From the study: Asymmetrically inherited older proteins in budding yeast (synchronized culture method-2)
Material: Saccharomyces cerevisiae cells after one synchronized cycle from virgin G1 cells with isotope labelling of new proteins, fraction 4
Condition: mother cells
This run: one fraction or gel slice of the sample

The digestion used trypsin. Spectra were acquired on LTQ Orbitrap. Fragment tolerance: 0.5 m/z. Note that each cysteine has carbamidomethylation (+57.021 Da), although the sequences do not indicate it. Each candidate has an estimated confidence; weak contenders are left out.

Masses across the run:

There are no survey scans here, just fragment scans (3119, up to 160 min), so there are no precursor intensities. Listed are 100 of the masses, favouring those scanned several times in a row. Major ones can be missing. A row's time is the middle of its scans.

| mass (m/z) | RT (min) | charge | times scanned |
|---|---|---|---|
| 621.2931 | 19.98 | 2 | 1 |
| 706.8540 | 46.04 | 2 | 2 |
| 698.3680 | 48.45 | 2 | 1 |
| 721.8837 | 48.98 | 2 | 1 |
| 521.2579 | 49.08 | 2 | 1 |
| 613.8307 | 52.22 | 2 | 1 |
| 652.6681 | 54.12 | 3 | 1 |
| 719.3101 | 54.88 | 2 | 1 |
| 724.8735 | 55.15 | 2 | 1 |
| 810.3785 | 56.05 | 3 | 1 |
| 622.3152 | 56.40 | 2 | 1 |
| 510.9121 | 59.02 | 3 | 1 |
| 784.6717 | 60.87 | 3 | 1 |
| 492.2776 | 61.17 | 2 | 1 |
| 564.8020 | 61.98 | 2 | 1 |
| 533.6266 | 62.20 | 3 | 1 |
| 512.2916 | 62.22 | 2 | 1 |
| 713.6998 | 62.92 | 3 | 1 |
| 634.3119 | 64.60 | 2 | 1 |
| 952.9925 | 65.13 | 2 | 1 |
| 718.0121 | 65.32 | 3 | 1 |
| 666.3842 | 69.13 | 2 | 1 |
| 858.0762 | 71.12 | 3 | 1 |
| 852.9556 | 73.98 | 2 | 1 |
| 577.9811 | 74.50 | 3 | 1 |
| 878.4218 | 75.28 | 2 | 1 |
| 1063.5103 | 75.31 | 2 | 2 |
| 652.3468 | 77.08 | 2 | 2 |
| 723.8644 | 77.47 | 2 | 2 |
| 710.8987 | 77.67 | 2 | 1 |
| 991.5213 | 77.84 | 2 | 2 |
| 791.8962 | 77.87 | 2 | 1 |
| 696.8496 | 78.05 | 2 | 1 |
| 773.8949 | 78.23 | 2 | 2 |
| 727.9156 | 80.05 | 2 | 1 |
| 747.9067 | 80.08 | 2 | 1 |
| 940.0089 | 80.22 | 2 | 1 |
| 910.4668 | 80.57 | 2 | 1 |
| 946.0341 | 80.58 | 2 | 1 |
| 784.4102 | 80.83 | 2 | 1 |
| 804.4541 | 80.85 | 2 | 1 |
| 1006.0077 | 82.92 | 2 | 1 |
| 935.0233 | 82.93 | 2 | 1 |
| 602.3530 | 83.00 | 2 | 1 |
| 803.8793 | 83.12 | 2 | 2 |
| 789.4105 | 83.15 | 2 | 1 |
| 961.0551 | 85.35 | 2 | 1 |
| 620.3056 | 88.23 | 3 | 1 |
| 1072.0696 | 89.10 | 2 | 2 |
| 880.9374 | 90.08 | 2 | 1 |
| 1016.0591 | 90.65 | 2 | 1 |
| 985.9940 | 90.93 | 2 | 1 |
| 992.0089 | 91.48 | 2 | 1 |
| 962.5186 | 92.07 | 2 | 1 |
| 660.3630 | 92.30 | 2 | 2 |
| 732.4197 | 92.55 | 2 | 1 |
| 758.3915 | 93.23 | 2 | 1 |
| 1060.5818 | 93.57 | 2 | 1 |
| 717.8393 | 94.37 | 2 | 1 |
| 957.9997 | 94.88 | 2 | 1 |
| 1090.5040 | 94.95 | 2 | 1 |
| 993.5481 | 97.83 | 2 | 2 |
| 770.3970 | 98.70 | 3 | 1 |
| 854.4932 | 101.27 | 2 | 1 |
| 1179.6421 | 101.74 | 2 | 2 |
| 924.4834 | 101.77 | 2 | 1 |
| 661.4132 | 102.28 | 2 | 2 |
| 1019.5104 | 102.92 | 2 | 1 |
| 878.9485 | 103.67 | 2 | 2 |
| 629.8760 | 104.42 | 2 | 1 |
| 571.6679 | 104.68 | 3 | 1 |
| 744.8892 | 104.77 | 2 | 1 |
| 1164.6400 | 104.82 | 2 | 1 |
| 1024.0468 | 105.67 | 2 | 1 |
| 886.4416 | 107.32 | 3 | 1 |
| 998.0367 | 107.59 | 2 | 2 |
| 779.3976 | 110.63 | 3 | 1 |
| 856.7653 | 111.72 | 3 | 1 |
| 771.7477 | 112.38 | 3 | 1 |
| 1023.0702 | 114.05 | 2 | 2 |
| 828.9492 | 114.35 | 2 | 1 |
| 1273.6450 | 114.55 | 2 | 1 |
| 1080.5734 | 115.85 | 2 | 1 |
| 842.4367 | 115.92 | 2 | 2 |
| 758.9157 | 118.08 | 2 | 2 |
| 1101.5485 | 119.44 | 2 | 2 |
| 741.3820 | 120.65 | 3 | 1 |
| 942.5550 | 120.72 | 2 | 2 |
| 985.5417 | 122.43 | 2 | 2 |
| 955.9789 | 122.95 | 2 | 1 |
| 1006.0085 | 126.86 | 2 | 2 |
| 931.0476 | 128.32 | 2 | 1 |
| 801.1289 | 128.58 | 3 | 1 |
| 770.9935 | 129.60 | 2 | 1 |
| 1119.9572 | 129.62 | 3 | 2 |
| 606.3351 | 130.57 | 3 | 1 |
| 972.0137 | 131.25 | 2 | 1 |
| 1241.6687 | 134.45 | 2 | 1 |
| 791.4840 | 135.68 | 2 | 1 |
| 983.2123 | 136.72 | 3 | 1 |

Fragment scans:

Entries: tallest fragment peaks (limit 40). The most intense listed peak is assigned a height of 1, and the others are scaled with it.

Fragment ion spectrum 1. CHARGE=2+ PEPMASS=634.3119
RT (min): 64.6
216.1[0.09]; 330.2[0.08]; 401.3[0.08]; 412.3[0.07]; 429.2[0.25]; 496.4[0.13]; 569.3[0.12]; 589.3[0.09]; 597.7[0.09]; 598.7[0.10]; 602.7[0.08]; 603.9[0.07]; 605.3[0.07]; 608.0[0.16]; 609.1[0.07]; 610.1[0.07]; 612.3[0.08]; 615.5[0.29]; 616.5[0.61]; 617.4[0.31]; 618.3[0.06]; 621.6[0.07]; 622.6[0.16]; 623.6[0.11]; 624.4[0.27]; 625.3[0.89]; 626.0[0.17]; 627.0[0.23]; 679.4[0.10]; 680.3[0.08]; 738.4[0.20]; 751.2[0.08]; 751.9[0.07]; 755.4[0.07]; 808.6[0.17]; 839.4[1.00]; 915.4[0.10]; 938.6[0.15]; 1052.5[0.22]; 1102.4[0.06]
Hits:
- TNNVTLEDFSK (prob. 99%)
What each peak is: 216.1: b2 | 330.2: b3 | 401.3: a4 | 412.3: b4-NH3 | 429.2: b4 | 496.4: y4 | 738.4: y6 | 755.4: b7-NH3 | 839.4: y7 | 938.6: y8 | 1052.5: y9

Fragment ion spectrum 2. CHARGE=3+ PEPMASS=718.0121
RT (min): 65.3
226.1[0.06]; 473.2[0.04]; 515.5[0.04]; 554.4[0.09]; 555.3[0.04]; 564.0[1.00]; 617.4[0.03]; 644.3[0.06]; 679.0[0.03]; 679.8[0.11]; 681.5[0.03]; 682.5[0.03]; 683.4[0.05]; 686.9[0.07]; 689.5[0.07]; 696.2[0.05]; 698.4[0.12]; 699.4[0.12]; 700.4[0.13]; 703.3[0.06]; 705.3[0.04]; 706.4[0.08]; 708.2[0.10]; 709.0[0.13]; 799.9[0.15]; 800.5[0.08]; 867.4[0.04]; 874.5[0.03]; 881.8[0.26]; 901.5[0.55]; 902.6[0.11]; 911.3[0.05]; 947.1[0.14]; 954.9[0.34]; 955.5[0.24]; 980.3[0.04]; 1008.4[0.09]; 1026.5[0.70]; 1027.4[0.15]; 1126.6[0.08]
Hits:
- DKFYPEMDPKPDSNVEIK (prob. 99%)
What each peak is: 226.1: b2-H2O | 515.5: y9²⁺ | 554.4: b4 | 555.3: b4+i | 564.0: y10²⁺ | 617.4: b10-H2O²⁺ | 679.8: y17³⁺ | 686.9: y12²⁺ | 689.5: y6 | 799.9: y14²⁺ | 881.8: y15²⁺ | 901.5: y8 | 902.6: y8+i | 947.1: b16²⁺ | 954.9: y16²⁺ | 1008.4: b8-H2O | 1026.5: b8 | 1027.4: b8+i | 1126.6: y10

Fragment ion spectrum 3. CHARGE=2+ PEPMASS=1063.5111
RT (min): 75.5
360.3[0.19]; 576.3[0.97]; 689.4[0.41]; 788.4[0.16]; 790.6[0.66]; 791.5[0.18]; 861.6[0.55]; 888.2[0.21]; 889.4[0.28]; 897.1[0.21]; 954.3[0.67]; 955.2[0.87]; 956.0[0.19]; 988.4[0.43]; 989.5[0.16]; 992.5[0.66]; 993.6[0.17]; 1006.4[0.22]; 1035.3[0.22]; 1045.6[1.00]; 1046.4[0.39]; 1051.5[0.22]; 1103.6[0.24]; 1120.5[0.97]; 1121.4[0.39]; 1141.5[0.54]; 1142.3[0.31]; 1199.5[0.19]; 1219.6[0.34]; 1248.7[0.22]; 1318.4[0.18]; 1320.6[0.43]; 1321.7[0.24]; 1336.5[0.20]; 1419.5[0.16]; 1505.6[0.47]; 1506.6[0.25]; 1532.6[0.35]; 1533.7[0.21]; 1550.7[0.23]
Hits:
- YGLTGEGQTVQMATLSEGQR (prob. 99%)
What each peak is: 360.3: y3 | 576.3: y5 | 689.4: y6 | 788.4: b8-H2O | 790.6: y7 | 791.5: y7+i | 861.6: y8 | 888.2: y17-H2O²⁺ | 889.4: b9-H2O | 897.1: y17²⁺ | 992.5: y9 | 993.6: y9+i | 1006.4: b10 | 1103.6: y10-NH3 | 1120.5: y10 | 1121.4: y10+i | 1219.6: y11 | 1248.7: b12-NH3 | 1320.6: y12 | 1321.7: y12+i | 1336.5: b13 | 1419.5: b14-H2O | 1505.6: y14 | 1506.6: y14+i | 1550.7: b15

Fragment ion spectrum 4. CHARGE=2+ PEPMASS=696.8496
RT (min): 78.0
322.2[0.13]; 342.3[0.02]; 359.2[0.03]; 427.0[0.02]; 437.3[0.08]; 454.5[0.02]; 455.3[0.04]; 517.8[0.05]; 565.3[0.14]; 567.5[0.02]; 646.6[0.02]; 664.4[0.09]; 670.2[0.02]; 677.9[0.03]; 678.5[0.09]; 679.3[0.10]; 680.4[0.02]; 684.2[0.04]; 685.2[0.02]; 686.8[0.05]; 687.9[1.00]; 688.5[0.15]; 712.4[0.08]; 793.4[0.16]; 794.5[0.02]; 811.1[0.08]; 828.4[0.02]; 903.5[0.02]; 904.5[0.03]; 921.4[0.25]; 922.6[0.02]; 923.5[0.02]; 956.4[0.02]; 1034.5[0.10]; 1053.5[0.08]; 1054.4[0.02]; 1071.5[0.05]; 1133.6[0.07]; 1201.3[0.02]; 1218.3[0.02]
Hits:
- QMVIQEVQDFR (prob. 99%)
What each peak is: 322.2: y2 | 342.3: b3-NH3 | 359.2: b3 | 437.3: y3 | 455.3: b4-NH3 | 517.8: y8²⁺ | 565.3: y4 | 567.5: y9²⁺ | 664.4: y5 | 687.9: precursor-H2O²⁺ | 712.4: b6-NH3 | 793.4: y6 | 794.5: y6+i | 828.4: b7 | 903.5: y7-H2O | 904.5: y7-NH3 | 921.4: y7 | 922.6: y7+i | 956.4: b8 | 1034.5: y8 | 1053.5: b9-H2O | 1054.4: b9-H2O+i | 1071.5: b9 | 1133.6: y9

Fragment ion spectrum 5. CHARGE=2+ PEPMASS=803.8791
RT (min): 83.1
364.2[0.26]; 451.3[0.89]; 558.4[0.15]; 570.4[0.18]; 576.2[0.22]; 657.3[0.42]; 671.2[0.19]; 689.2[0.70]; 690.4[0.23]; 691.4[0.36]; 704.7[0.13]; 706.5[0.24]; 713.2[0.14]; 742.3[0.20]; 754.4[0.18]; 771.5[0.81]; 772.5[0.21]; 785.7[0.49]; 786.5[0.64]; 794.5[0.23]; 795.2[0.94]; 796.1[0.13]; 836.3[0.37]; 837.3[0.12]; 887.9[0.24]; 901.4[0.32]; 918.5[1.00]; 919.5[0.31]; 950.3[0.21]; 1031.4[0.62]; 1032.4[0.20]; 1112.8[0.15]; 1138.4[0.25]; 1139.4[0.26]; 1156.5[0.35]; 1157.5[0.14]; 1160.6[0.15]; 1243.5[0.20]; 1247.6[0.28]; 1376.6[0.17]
Hits:
- MVESEIFNSLSCGK[+6.0201] (prob. 99%)
What each peak is: 558.4: b5-H2O | 570.4: y5 | 576.2: b5 | 657.3: y6 | 671.2: b6-H2O | 689.2: b6 | 690.4: b6+i | 771.5: y7 | 772.5: y7+i | 795.2: precursor-H2O²⁺ | 836.3: b7 | 837.3: b7+i | 918.5: y8 | 919.5: y8+i | 950.3: b8 | 1031.4: y9 | 1032.4: y9+i | 1160.6: y10 | 1247.6: y11 | 1376.6: y12

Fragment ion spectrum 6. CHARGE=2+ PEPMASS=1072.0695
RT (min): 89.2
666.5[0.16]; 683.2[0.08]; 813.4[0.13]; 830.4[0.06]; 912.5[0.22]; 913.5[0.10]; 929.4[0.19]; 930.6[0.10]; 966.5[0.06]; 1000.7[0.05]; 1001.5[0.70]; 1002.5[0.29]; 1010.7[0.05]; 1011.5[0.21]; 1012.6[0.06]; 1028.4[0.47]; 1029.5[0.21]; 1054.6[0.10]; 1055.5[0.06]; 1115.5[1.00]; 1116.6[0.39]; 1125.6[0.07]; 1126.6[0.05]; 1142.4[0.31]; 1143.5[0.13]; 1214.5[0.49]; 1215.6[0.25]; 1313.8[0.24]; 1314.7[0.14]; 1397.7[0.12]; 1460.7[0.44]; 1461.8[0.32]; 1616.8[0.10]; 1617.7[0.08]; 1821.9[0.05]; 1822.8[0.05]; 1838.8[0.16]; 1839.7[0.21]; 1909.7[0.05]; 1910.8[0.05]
Hits:
- IVENAGVFVVNPSNVEAVASK (prob. 90%)
What each peak is: 683.2: b7 | 813.4: b8-NH3 | 830.4: b8 | 912.5: b9-NH3 | 913.5: b9-NH3+i | 929.4: b9 | 930.6: b9+i | 966.5: y19²⁺ | 1001.5: y10 | 1002.5: y10+i | 1010.7: b10-H2O | 1011.5: b10-NH3 | 1012.6: b10-NH3+i | 1028.4: b10 | 1029.5: b10+i | 1115.5: y11 | 1116.6: y11+i | 1125.6: b11-NH3 | 1126.6: b11-NH3+i | 1142.4: b11 | 1143.5: b11+i | 1214.5: y12 | 1215.6: y12+i | 1313.8: y13 | 1314.7: y13+i | 1460.7: y14 | 1461.8: y14+i | 1616.8: y16 | 1617.7: y16+i | 1821.9: b18-NH3 | 1822.8: b18-NH3+i | 1838.8: b18 | 1839.7: b18+i | 1909.7: b19 | 1910.8: b19+i

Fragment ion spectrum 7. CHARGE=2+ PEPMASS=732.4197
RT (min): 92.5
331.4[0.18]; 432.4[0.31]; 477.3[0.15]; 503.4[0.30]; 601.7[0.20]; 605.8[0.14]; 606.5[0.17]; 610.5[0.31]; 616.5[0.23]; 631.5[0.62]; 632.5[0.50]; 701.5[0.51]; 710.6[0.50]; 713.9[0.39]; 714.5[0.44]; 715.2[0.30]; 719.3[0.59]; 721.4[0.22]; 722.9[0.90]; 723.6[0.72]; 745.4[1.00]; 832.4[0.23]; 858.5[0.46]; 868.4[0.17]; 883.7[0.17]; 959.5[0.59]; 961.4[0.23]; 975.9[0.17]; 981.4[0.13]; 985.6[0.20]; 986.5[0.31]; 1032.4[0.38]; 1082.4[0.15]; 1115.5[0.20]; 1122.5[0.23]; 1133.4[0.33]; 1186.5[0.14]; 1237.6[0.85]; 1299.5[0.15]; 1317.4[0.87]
Hits:
- ILDYTIIEATAIK (prob. 99%)
What each peak is: 331.4: y3 | 432.4: y4 | 477.3: a4 | 503.4: y5 | 606.5: b5 | 719.3: b6 | 723.6: precursor-H2O²⁺ | 745.4: y7 | 832.4: b7 | 858.5: y8 | 959.5: y9 | 961.4: b8 | 1032.4: b9 | 1115.5: b10-H2O | 1122.5: y10 | 1133.4: b10 | 1186.5: b11-H2O | 1237.6: y11 | 1317.4: b12

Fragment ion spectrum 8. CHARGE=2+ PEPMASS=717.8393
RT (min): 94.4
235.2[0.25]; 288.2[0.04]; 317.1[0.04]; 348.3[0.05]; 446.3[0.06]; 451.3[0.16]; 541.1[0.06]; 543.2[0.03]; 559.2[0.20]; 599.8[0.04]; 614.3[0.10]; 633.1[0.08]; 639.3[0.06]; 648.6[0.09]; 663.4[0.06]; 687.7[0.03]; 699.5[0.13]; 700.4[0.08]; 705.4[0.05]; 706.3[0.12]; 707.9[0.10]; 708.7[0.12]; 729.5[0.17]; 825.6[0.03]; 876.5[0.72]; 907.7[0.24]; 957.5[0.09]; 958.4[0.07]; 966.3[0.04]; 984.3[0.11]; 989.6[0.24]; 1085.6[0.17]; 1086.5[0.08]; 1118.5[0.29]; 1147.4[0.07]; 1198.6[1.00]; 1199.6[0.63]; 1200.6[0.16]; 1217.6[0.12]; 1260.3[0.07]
Hits:
- GCVEIFDYYLR (prob. 99%)
What each peak is: 288.2: y2 | 317.1: b3 | 446.3: b4 | 451.3: y3 | 541.1: b5-H2O | 559.2: b5 | 614.3: y4 | 706.3: b6 | 708.7: precursor-H2O²⁺ | 729.5: y5 | 876.5: y6 | 966.3: b8-H2O | 984.3: b8 | 989.6: y7 | 1118.5: y8 | 1147.4: b9 | 1217.6: y9 | 1260.3: b10

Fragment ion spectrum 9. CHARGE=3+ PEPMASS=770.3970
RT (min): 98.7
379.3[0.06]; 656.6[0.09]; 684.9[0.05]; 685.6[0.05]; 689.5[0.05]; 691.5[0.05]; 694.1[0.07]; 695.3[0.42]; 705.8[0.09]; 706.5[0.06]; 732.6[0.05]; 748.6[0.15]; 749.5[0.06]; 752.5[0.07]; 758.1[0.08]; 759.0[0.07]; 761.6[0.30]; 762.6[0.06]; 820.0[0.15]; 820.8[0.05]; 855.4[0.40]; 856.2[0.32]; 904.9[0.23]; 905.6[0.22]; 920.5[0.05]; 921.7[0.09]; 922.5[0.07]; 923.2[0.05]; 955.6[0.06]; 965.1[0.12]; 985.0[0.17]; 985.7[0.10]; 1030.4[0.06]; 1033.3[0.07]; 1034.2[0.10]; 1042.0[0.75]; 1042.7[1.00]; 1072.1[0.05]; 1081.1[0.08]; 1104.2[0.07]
Hits:
- LINCVADIVNNDESIEHLLK (prob. 90%)
What each peak is: 656.6: y11²⁺ | 695.3: y18³⁺ | 705.8: y12²⁺ | 752.5: y6 | 820.0: y14²⁺ | 855.4: y15²⁺ | 904.9: y16²⁺ | 985.0: y17²⁺ | 1042.0: y18²⁺

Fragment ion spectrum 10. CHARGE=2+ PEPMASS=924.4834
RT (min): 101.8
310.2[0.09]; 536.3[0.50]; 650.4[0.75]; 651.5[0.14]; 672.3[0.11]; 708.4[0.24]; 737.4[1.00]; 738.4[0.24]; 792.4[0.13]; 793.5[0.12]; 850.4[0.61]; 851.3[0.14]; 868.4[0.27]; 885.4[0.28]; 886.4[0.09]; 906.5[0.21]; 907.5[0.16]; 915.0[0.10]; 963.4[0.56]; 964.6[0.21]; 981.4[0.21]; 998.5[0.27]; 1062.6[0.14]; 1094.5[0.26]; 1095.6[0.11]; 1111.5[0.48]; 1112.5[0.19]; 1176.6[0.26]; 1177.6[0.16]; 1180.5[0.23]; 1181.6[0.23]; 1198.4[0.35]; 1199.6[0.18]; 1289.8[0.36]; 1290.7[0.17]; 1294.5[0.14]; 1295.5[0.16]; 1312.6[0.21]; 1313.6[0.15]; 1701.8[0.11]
Hits:
- ICDAVLNVLLSNPEYK (prob. 99%)
What each peak is: 310.2: y2 | 536.3: y4 | 650.4: y5 | 651.5: y5+i | 672.3: b6 | 737.4: y6 | 738.4: y6+i | 850.4: y7 | 851.3: y7+i | 868.4: b8-NH3 or y15²⁺ | 885.4: b8 | 886.4: b8+i | 963.4: y8 | 964.6: y8+i | 981.4: b9-NH3 | 998.5: b9 | 1062.6: y9 | 1094.5: b10-NH3 | 1095.6: b10-NH3+i | 1111.5: b10 | 1112.5: b10+i | 1176.6: y10 | 1177.6: y10+i | 1180.5: b11-H2O | 1181.6: b11-NH3 | 1198.4: b11 | 1199.6: b11+i | 1289.8: y11 | 1290.7: y11+i | 1294.5: b12-H2O | 1312.6: b12 | 1313.6: b12+i | 1701.8: b15

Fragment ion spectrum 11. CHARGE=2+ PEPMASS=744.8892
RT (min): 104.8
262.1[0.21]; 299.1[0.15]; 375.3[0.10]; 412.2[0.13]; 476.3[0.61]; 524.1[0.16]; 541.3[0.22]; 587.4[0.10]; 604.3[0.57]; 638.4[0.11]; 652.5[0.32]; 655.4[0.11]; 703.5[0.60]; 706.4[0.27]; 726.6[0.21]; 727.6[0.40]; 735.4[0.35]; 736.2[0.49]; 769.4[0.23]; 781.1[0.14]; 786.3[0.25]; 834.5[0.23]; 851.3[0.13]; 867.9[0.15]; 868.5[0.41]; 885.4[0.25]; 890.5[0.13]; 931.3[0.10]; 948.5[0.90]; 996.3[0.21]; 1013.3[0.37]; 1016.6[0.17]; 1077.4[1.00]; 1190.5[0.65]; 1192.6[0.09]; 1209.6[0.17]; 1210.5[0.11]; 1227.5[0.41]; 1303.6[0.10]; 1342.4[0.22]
Hits:
- ANILENMVQTLDK (prob. 99%)
What each peak is: 262.1: y2 | 299.1: b3 | 375.3: y3 | 412.2: b4 | 476.3: y4 | 524.1: b5-NH3 | 541.3: b5 | 604.3: y5 | 638.4: b6-NH3 | 652.5: y11²⁺ | 655.4: b6 | 703.5: y6 | 736.2: precursor-H2O²⁺ | 769.4: b7-NH3 | 786.3: b7 | 834.5: y7 | 885.4: b8 | 931.3: y8-NH3 | 948.5: y8 | 1013.3: b9 | 1077.4: y9 | 1190.5: y10 | 1209.6: b11-H2O | 1210.5: b11-H2O+i | 1227.5: b11 | 1303.6: y11

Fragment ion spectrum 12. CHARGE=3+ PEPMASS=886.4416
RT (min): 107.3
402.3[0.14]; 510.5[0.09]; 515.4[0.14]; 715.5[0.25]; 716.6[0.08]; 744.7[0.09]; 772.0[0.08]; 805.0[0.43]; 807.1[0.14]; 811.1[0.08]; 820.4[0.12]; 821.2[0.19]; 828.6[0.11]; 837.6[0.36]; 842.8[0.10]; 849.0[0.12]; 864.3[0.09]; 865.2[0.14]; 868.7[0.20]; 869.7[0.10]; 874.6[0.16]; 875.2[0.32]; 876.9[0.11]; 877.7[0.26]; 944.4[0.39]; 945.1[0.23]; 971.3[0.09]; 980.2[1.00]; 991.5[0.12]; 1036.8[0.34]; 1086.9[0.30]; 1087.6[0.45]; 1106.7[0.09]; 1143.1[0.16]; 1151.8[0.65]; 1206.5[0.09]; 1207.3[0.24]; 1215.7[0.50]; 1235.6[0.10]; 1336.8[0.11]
Hits:
- LNQETLATIWDLADIHNNAEFTK (prob. 90%)
What each peak is: 744.7: y13²⁺ | 811.1: y21³⁺ | 828.6: y14-H2O²⁺ | 837.6: y14²⁺ | 849.0: y22³⁺ | 944.4: y16²⁺ | 980.2: y17²⁺ | 1036.8: y18²⁺ | 1086.9: y19²⁺ | 1151.8: y20²⁺ | 1215.7: y21²⁺

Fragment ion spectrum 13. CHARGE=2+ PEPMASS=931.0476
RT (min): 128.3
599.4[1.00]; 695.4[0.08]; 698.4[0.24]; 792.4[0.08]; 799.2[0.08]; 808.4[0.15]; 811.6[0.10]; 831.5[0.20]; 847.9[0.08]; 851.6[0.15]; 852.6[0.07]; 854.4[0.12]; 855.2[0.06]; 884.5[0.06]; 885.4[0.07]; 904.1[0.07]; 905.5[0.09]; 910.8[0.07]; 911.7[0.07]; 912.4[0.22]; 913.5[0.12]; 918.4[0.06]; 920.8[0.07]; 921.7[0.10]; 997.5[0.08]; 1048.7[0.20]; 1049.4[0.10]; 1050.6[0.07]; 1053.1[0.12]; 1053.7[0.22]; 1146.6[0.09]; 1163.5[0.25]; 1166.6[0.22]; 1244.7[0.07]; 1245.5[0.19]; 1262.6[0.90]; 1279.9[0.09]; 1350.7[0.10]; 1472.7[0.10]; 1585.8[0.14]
Hits:
- AGAPVDALINQIVPLLEK (prob. 90%)
What each peak is: 599.4: y5 | 695.4: b8 | 698.4: y6 | 808.4: b9 | 811.6: y7 | 831.5: y15²⁺ | 905.5: b10-NH3 | 1053.7: y9 | 1146.6: b12-NH3 | 1163.5: b12 | 1166.6: y10 | 1244.7: b13-H2O | 1245.5: b13-NH3 | 1262.6: b13 | 1279.9: y11 | 1350.7: y12 | 1472.7: b15 | 1585.8: b16

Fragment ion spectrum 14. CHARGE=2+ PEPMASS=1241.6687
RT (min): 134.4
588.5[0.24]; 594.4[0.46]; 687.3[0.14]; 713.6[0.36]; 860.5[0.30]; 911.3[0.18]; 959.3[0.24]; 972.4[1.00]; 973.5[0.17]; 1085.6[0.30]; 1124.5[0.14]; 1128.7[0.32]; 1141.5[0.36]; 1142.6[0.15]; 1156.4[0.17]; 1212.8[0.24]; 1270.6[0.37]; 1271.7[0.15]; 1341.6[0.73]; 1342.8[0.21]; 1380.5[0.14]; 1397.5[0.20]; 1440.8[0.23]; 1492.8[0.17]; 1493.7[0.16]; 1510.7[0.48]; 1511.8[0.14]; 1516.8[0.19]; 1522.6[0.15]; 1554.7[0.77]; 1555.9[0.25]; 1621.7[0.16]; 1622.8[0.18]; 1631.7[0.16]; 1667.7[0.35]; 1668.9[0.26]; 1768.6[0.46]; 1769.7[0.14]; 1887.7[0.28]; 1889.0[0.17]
Hits:
- ILSCAGNVINVANAIGDIVDVLNK (prob. 90%)
What each peak is: 588.5: y5 | 687.3: y6 | 911.3: b9-NH3 | 972.4: y9 | 973.5: y9+i | 1085.6: y10 | 1124.5: b11-NH3 | 1128.7: y22²⁺ | 1141.5: b11 | 1142.6: b11+i | 1156.4: y11 | 1212.8: b12 | 1270.6: y12 | 1271.7: y12+i | 1341.6: y13 | 1342.8: y13+i | 1380.5: b14-NH3 | 1397.5: b14 | 1440.8: y14 | 1492.8: b15-H2O | 1510.7: b15 | 1511.8: b15+i | 1554.7: y15 | 1667.7: y16 | 1668.9: y16+i

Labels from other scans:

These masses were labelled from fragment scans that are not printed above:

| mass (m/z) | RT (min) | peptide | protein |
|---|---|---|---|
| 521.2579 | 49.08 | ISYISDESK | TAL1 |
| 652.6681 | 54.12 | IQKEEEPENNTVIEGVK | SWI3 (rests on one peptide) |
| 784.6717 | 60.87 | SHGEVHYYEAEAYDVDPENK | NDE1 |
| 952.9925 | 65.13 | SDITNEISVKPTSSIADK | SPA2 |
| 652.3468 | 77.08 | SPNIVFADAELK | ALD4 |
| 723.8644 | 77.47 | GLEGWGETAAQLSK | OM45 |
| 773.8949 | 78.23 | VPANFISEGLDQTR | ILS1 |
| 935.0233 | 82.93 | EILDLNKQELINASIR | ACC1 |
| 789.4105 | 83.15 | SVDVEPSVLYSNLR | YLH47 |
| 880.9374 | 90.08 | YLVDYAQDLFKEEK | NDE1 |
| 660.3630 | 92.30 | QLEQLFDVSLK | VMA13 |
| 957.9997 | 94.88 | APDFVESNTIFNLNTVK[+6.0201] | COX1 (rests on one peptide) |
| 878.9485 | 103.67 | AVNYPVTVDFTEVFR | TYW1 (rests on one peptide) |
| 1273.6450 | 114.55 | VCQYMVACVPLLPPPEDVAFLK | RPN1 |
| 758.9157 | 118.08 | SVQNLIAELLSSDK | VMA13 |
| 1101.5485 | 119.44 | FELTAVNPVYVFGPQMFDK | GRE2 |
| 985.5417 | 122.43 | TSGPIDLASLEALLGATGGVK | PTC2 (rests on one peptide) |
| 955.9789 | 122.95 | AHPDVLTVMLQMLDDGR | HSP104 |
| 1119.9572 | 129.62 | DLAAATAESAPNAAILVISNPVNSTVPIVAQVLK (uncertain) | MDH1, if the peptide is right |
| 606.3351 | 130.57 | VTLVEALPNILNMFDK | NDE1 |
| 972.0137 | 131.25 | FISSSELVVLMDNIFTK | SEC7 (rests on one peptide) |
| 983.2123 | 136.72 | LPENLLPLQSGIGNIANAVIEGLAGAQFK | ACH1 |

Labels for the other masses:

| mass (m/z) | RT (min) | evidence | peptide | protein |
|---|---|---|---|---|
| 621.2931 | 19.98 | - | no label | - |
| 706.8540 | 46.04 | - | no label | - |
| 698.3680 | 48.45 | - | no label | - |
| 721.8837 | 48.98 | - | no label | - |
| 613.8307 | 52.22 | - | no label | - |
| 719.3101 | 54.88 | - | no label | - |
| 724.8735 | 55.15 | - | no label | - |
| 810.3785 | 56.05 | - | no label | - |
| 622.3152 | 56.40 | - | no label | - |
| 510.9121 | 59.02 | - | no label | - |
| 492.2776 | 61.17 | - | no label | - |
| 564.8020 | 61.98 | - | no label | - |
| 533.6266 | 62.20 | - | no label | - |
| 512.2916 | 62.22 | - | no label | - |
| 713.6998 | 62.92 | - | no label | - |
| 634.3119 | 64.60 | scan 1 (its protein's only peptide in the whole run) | TNNVTLEDFSK | XRN1 (rests on one peptide) |
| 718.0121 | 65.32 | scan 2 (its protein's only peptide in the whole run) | DKFYPEMDPKPDSNVEIK | ACO2 (rests on one peptide) |
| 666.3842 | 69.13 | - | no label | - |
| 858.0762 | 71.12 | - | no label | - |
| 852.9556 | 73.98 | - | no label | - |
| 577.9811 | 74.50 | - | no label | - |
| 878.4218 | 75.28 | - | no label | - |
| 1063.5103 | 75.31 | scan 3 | YGLTGEGQTVQMATLSEGQR | ARB1 |
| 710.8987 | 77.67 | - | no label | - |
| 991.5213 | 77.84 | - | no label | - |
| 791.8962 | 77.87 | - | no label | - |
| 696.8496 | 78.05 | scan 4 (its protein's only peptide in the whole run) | QMVIQEVQDFR | SLT2 (rests on one peptide) |
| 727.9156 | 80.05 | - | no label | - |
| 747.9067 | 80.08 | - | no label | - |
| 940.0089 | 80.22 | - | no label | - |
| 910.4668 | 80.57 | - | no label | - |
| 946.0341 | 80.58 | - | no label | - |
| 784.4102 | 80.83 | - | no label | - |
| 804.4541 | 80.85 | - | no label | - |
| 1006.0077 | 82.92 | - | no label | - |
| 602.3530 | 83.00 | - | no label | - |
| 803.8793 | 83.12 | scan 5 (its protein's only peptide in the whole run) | MVESEIFNSLSCGK[+6.0201] | RKR1 (rests on one peptide) |
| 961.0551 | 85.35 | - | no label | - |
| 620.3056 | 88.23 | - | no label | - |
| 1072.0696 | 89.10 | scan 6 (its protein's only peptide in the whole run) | IVENAGVFVVNPSNVEAVASK | SPT5 (rests on one peptide) |
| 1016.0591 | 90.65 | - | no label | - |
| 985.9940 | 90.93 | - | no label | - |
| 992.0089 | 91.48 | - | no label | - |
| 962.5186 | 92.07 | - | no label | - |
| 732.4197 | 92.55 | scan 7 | ILDYTIIEATAIK | ACH1 |
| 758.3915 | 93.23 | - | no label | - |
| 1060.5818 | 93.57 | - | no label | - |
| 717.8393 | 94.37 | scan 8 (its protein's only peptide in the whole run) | GCVEIFDYYLR | ERG9 (rests on one peptide) |
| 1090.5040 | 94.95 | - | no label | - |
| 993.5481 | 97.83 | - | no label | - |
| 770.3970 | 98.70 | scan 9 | LINCVADIVNNDESIEHLLK | GPH1 |
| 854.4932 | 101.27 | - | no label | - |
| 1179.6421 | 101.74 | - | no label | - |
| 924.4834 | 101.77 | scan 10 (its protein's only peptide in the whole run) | ICDAVLNVLLSNPEYK | IKI3 (rests on one peptide) |
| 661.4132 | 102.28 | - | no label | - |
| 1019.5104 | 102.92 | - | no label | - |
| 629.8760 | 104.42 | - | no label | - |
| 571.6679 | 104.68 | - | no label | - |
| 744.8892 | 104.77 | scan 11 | ANILENMVQTLDK | SEC26 |
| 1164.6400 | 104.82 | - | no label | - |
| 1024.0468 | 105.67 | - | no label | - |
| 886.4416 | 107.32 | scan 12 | LNQETLATIWDLADIHNNAEFTK | EDE1 |
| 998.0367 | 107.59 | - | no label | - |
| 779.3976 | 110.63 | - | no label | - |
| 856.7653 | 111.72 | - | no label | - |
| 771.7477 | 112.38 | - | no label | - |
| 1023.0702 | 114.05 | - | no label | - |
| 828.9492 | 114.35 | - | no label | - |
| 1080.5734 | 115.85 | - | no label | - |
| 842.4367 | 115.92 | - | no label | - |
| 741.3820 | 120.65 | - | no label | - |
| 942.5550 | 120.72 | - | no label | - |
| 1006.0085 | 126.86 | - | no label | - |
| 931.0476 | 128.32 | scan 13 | AGAPVDALINQIVPLLEK | GND1 |
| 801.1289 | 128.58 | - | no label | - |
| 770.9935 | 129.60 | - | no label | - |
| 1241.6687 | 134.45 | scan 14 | ILSCAGNVINVANAIGDIVDVLNK | HEK2 |
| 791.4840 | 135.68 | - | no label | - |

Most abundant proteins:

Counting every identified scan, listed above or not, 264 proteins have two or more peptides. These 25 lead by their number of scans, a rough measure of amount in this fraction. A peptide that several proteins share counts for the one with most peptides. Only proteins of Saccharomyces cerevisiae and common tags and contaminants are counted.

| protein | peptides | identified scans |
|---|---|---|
| Glyceraldehyde-3-phosphate dehydrogenase 2 (TDH2, P00358) | 5 | 27 |
| Pyruvate decarboxylase isozyme 1 (PDC1, P06169) | 8 | 26 |
| Small ribosomal subunit protein eS8A (RPS8A, P0CX39) | 2 | 22 |
| Small ribosomal subunit protein uS7 (RPS5, P26783) | 2 | 20 |
| Enolase 2 (ENO2, P00925) | 4 | 12 |
| Elongation factor 3A (YEF3, P16521) | 9 | 11 |
| 6-phosphogluconate dehydrogenase, decarboxylating 1 (GND1, P38720) | 5 | 11 |
| Elongation factor 1-alpha (TEF1, P02994) | 2 | 11 |
| Clathrin heavy chain (CHC1, P22137) | 8 | 10 |
| ATP synthase subunit alpha, mitochondrial (ATP1, P07251) | 5 | 10 |
| Small ribosomal subunit protein RACK1 (ASC1, P38011) | 4 | 10 |
| Leucine--tRNA ligase, cytoplasmic (CDC60, P26637) | 8 | 9 |
| Keratin, type I cytoskeletal 10 (KRT10, P13645, Homo sapiens), a common contaminant | 8 | 9 |
| Keratin, type II cytoskeletal 1 (KRT1, P04264, Homo sapiens), a common contaminant | 7 | 9 |
| Magnesium-activated aldehyde dehydrogenase, cytosolic (ALD6, P54115) | 5 | 9 |
| Large ribosomal subunit protein uL13B (RPL16B, P26785) | 3 | 9 |
| Alcohol dehydrogenase 1 (ADH1, P00330) | 2 | 9 |
| Acetyl-CoA carboxylase (ACC1, Q00955) | 7 | 8 |
| Pentafunctional AROM polypeptide (ARO1, P08566) | 7 | 8 |
| Fatty acid synthase subunit beta (FAS1, P07149) | 7 | 8 |
| V-type proton ATPase subunit B (VMA2, P16140) | 6 | 8 |
| Heat shock protein homolog SSE1 (SSE1, P32589) | 6 | 8 |
| Multifunctional protein URA2 (URA2, P07259) | 6 | 8 |
| Heat shock protein 60, mitochondrial (HSP60, P19882) | 5 | 8 |
| Ribosome-associated molecular chaperone SSB2 (SSB2, P40150) | 5 | 8 |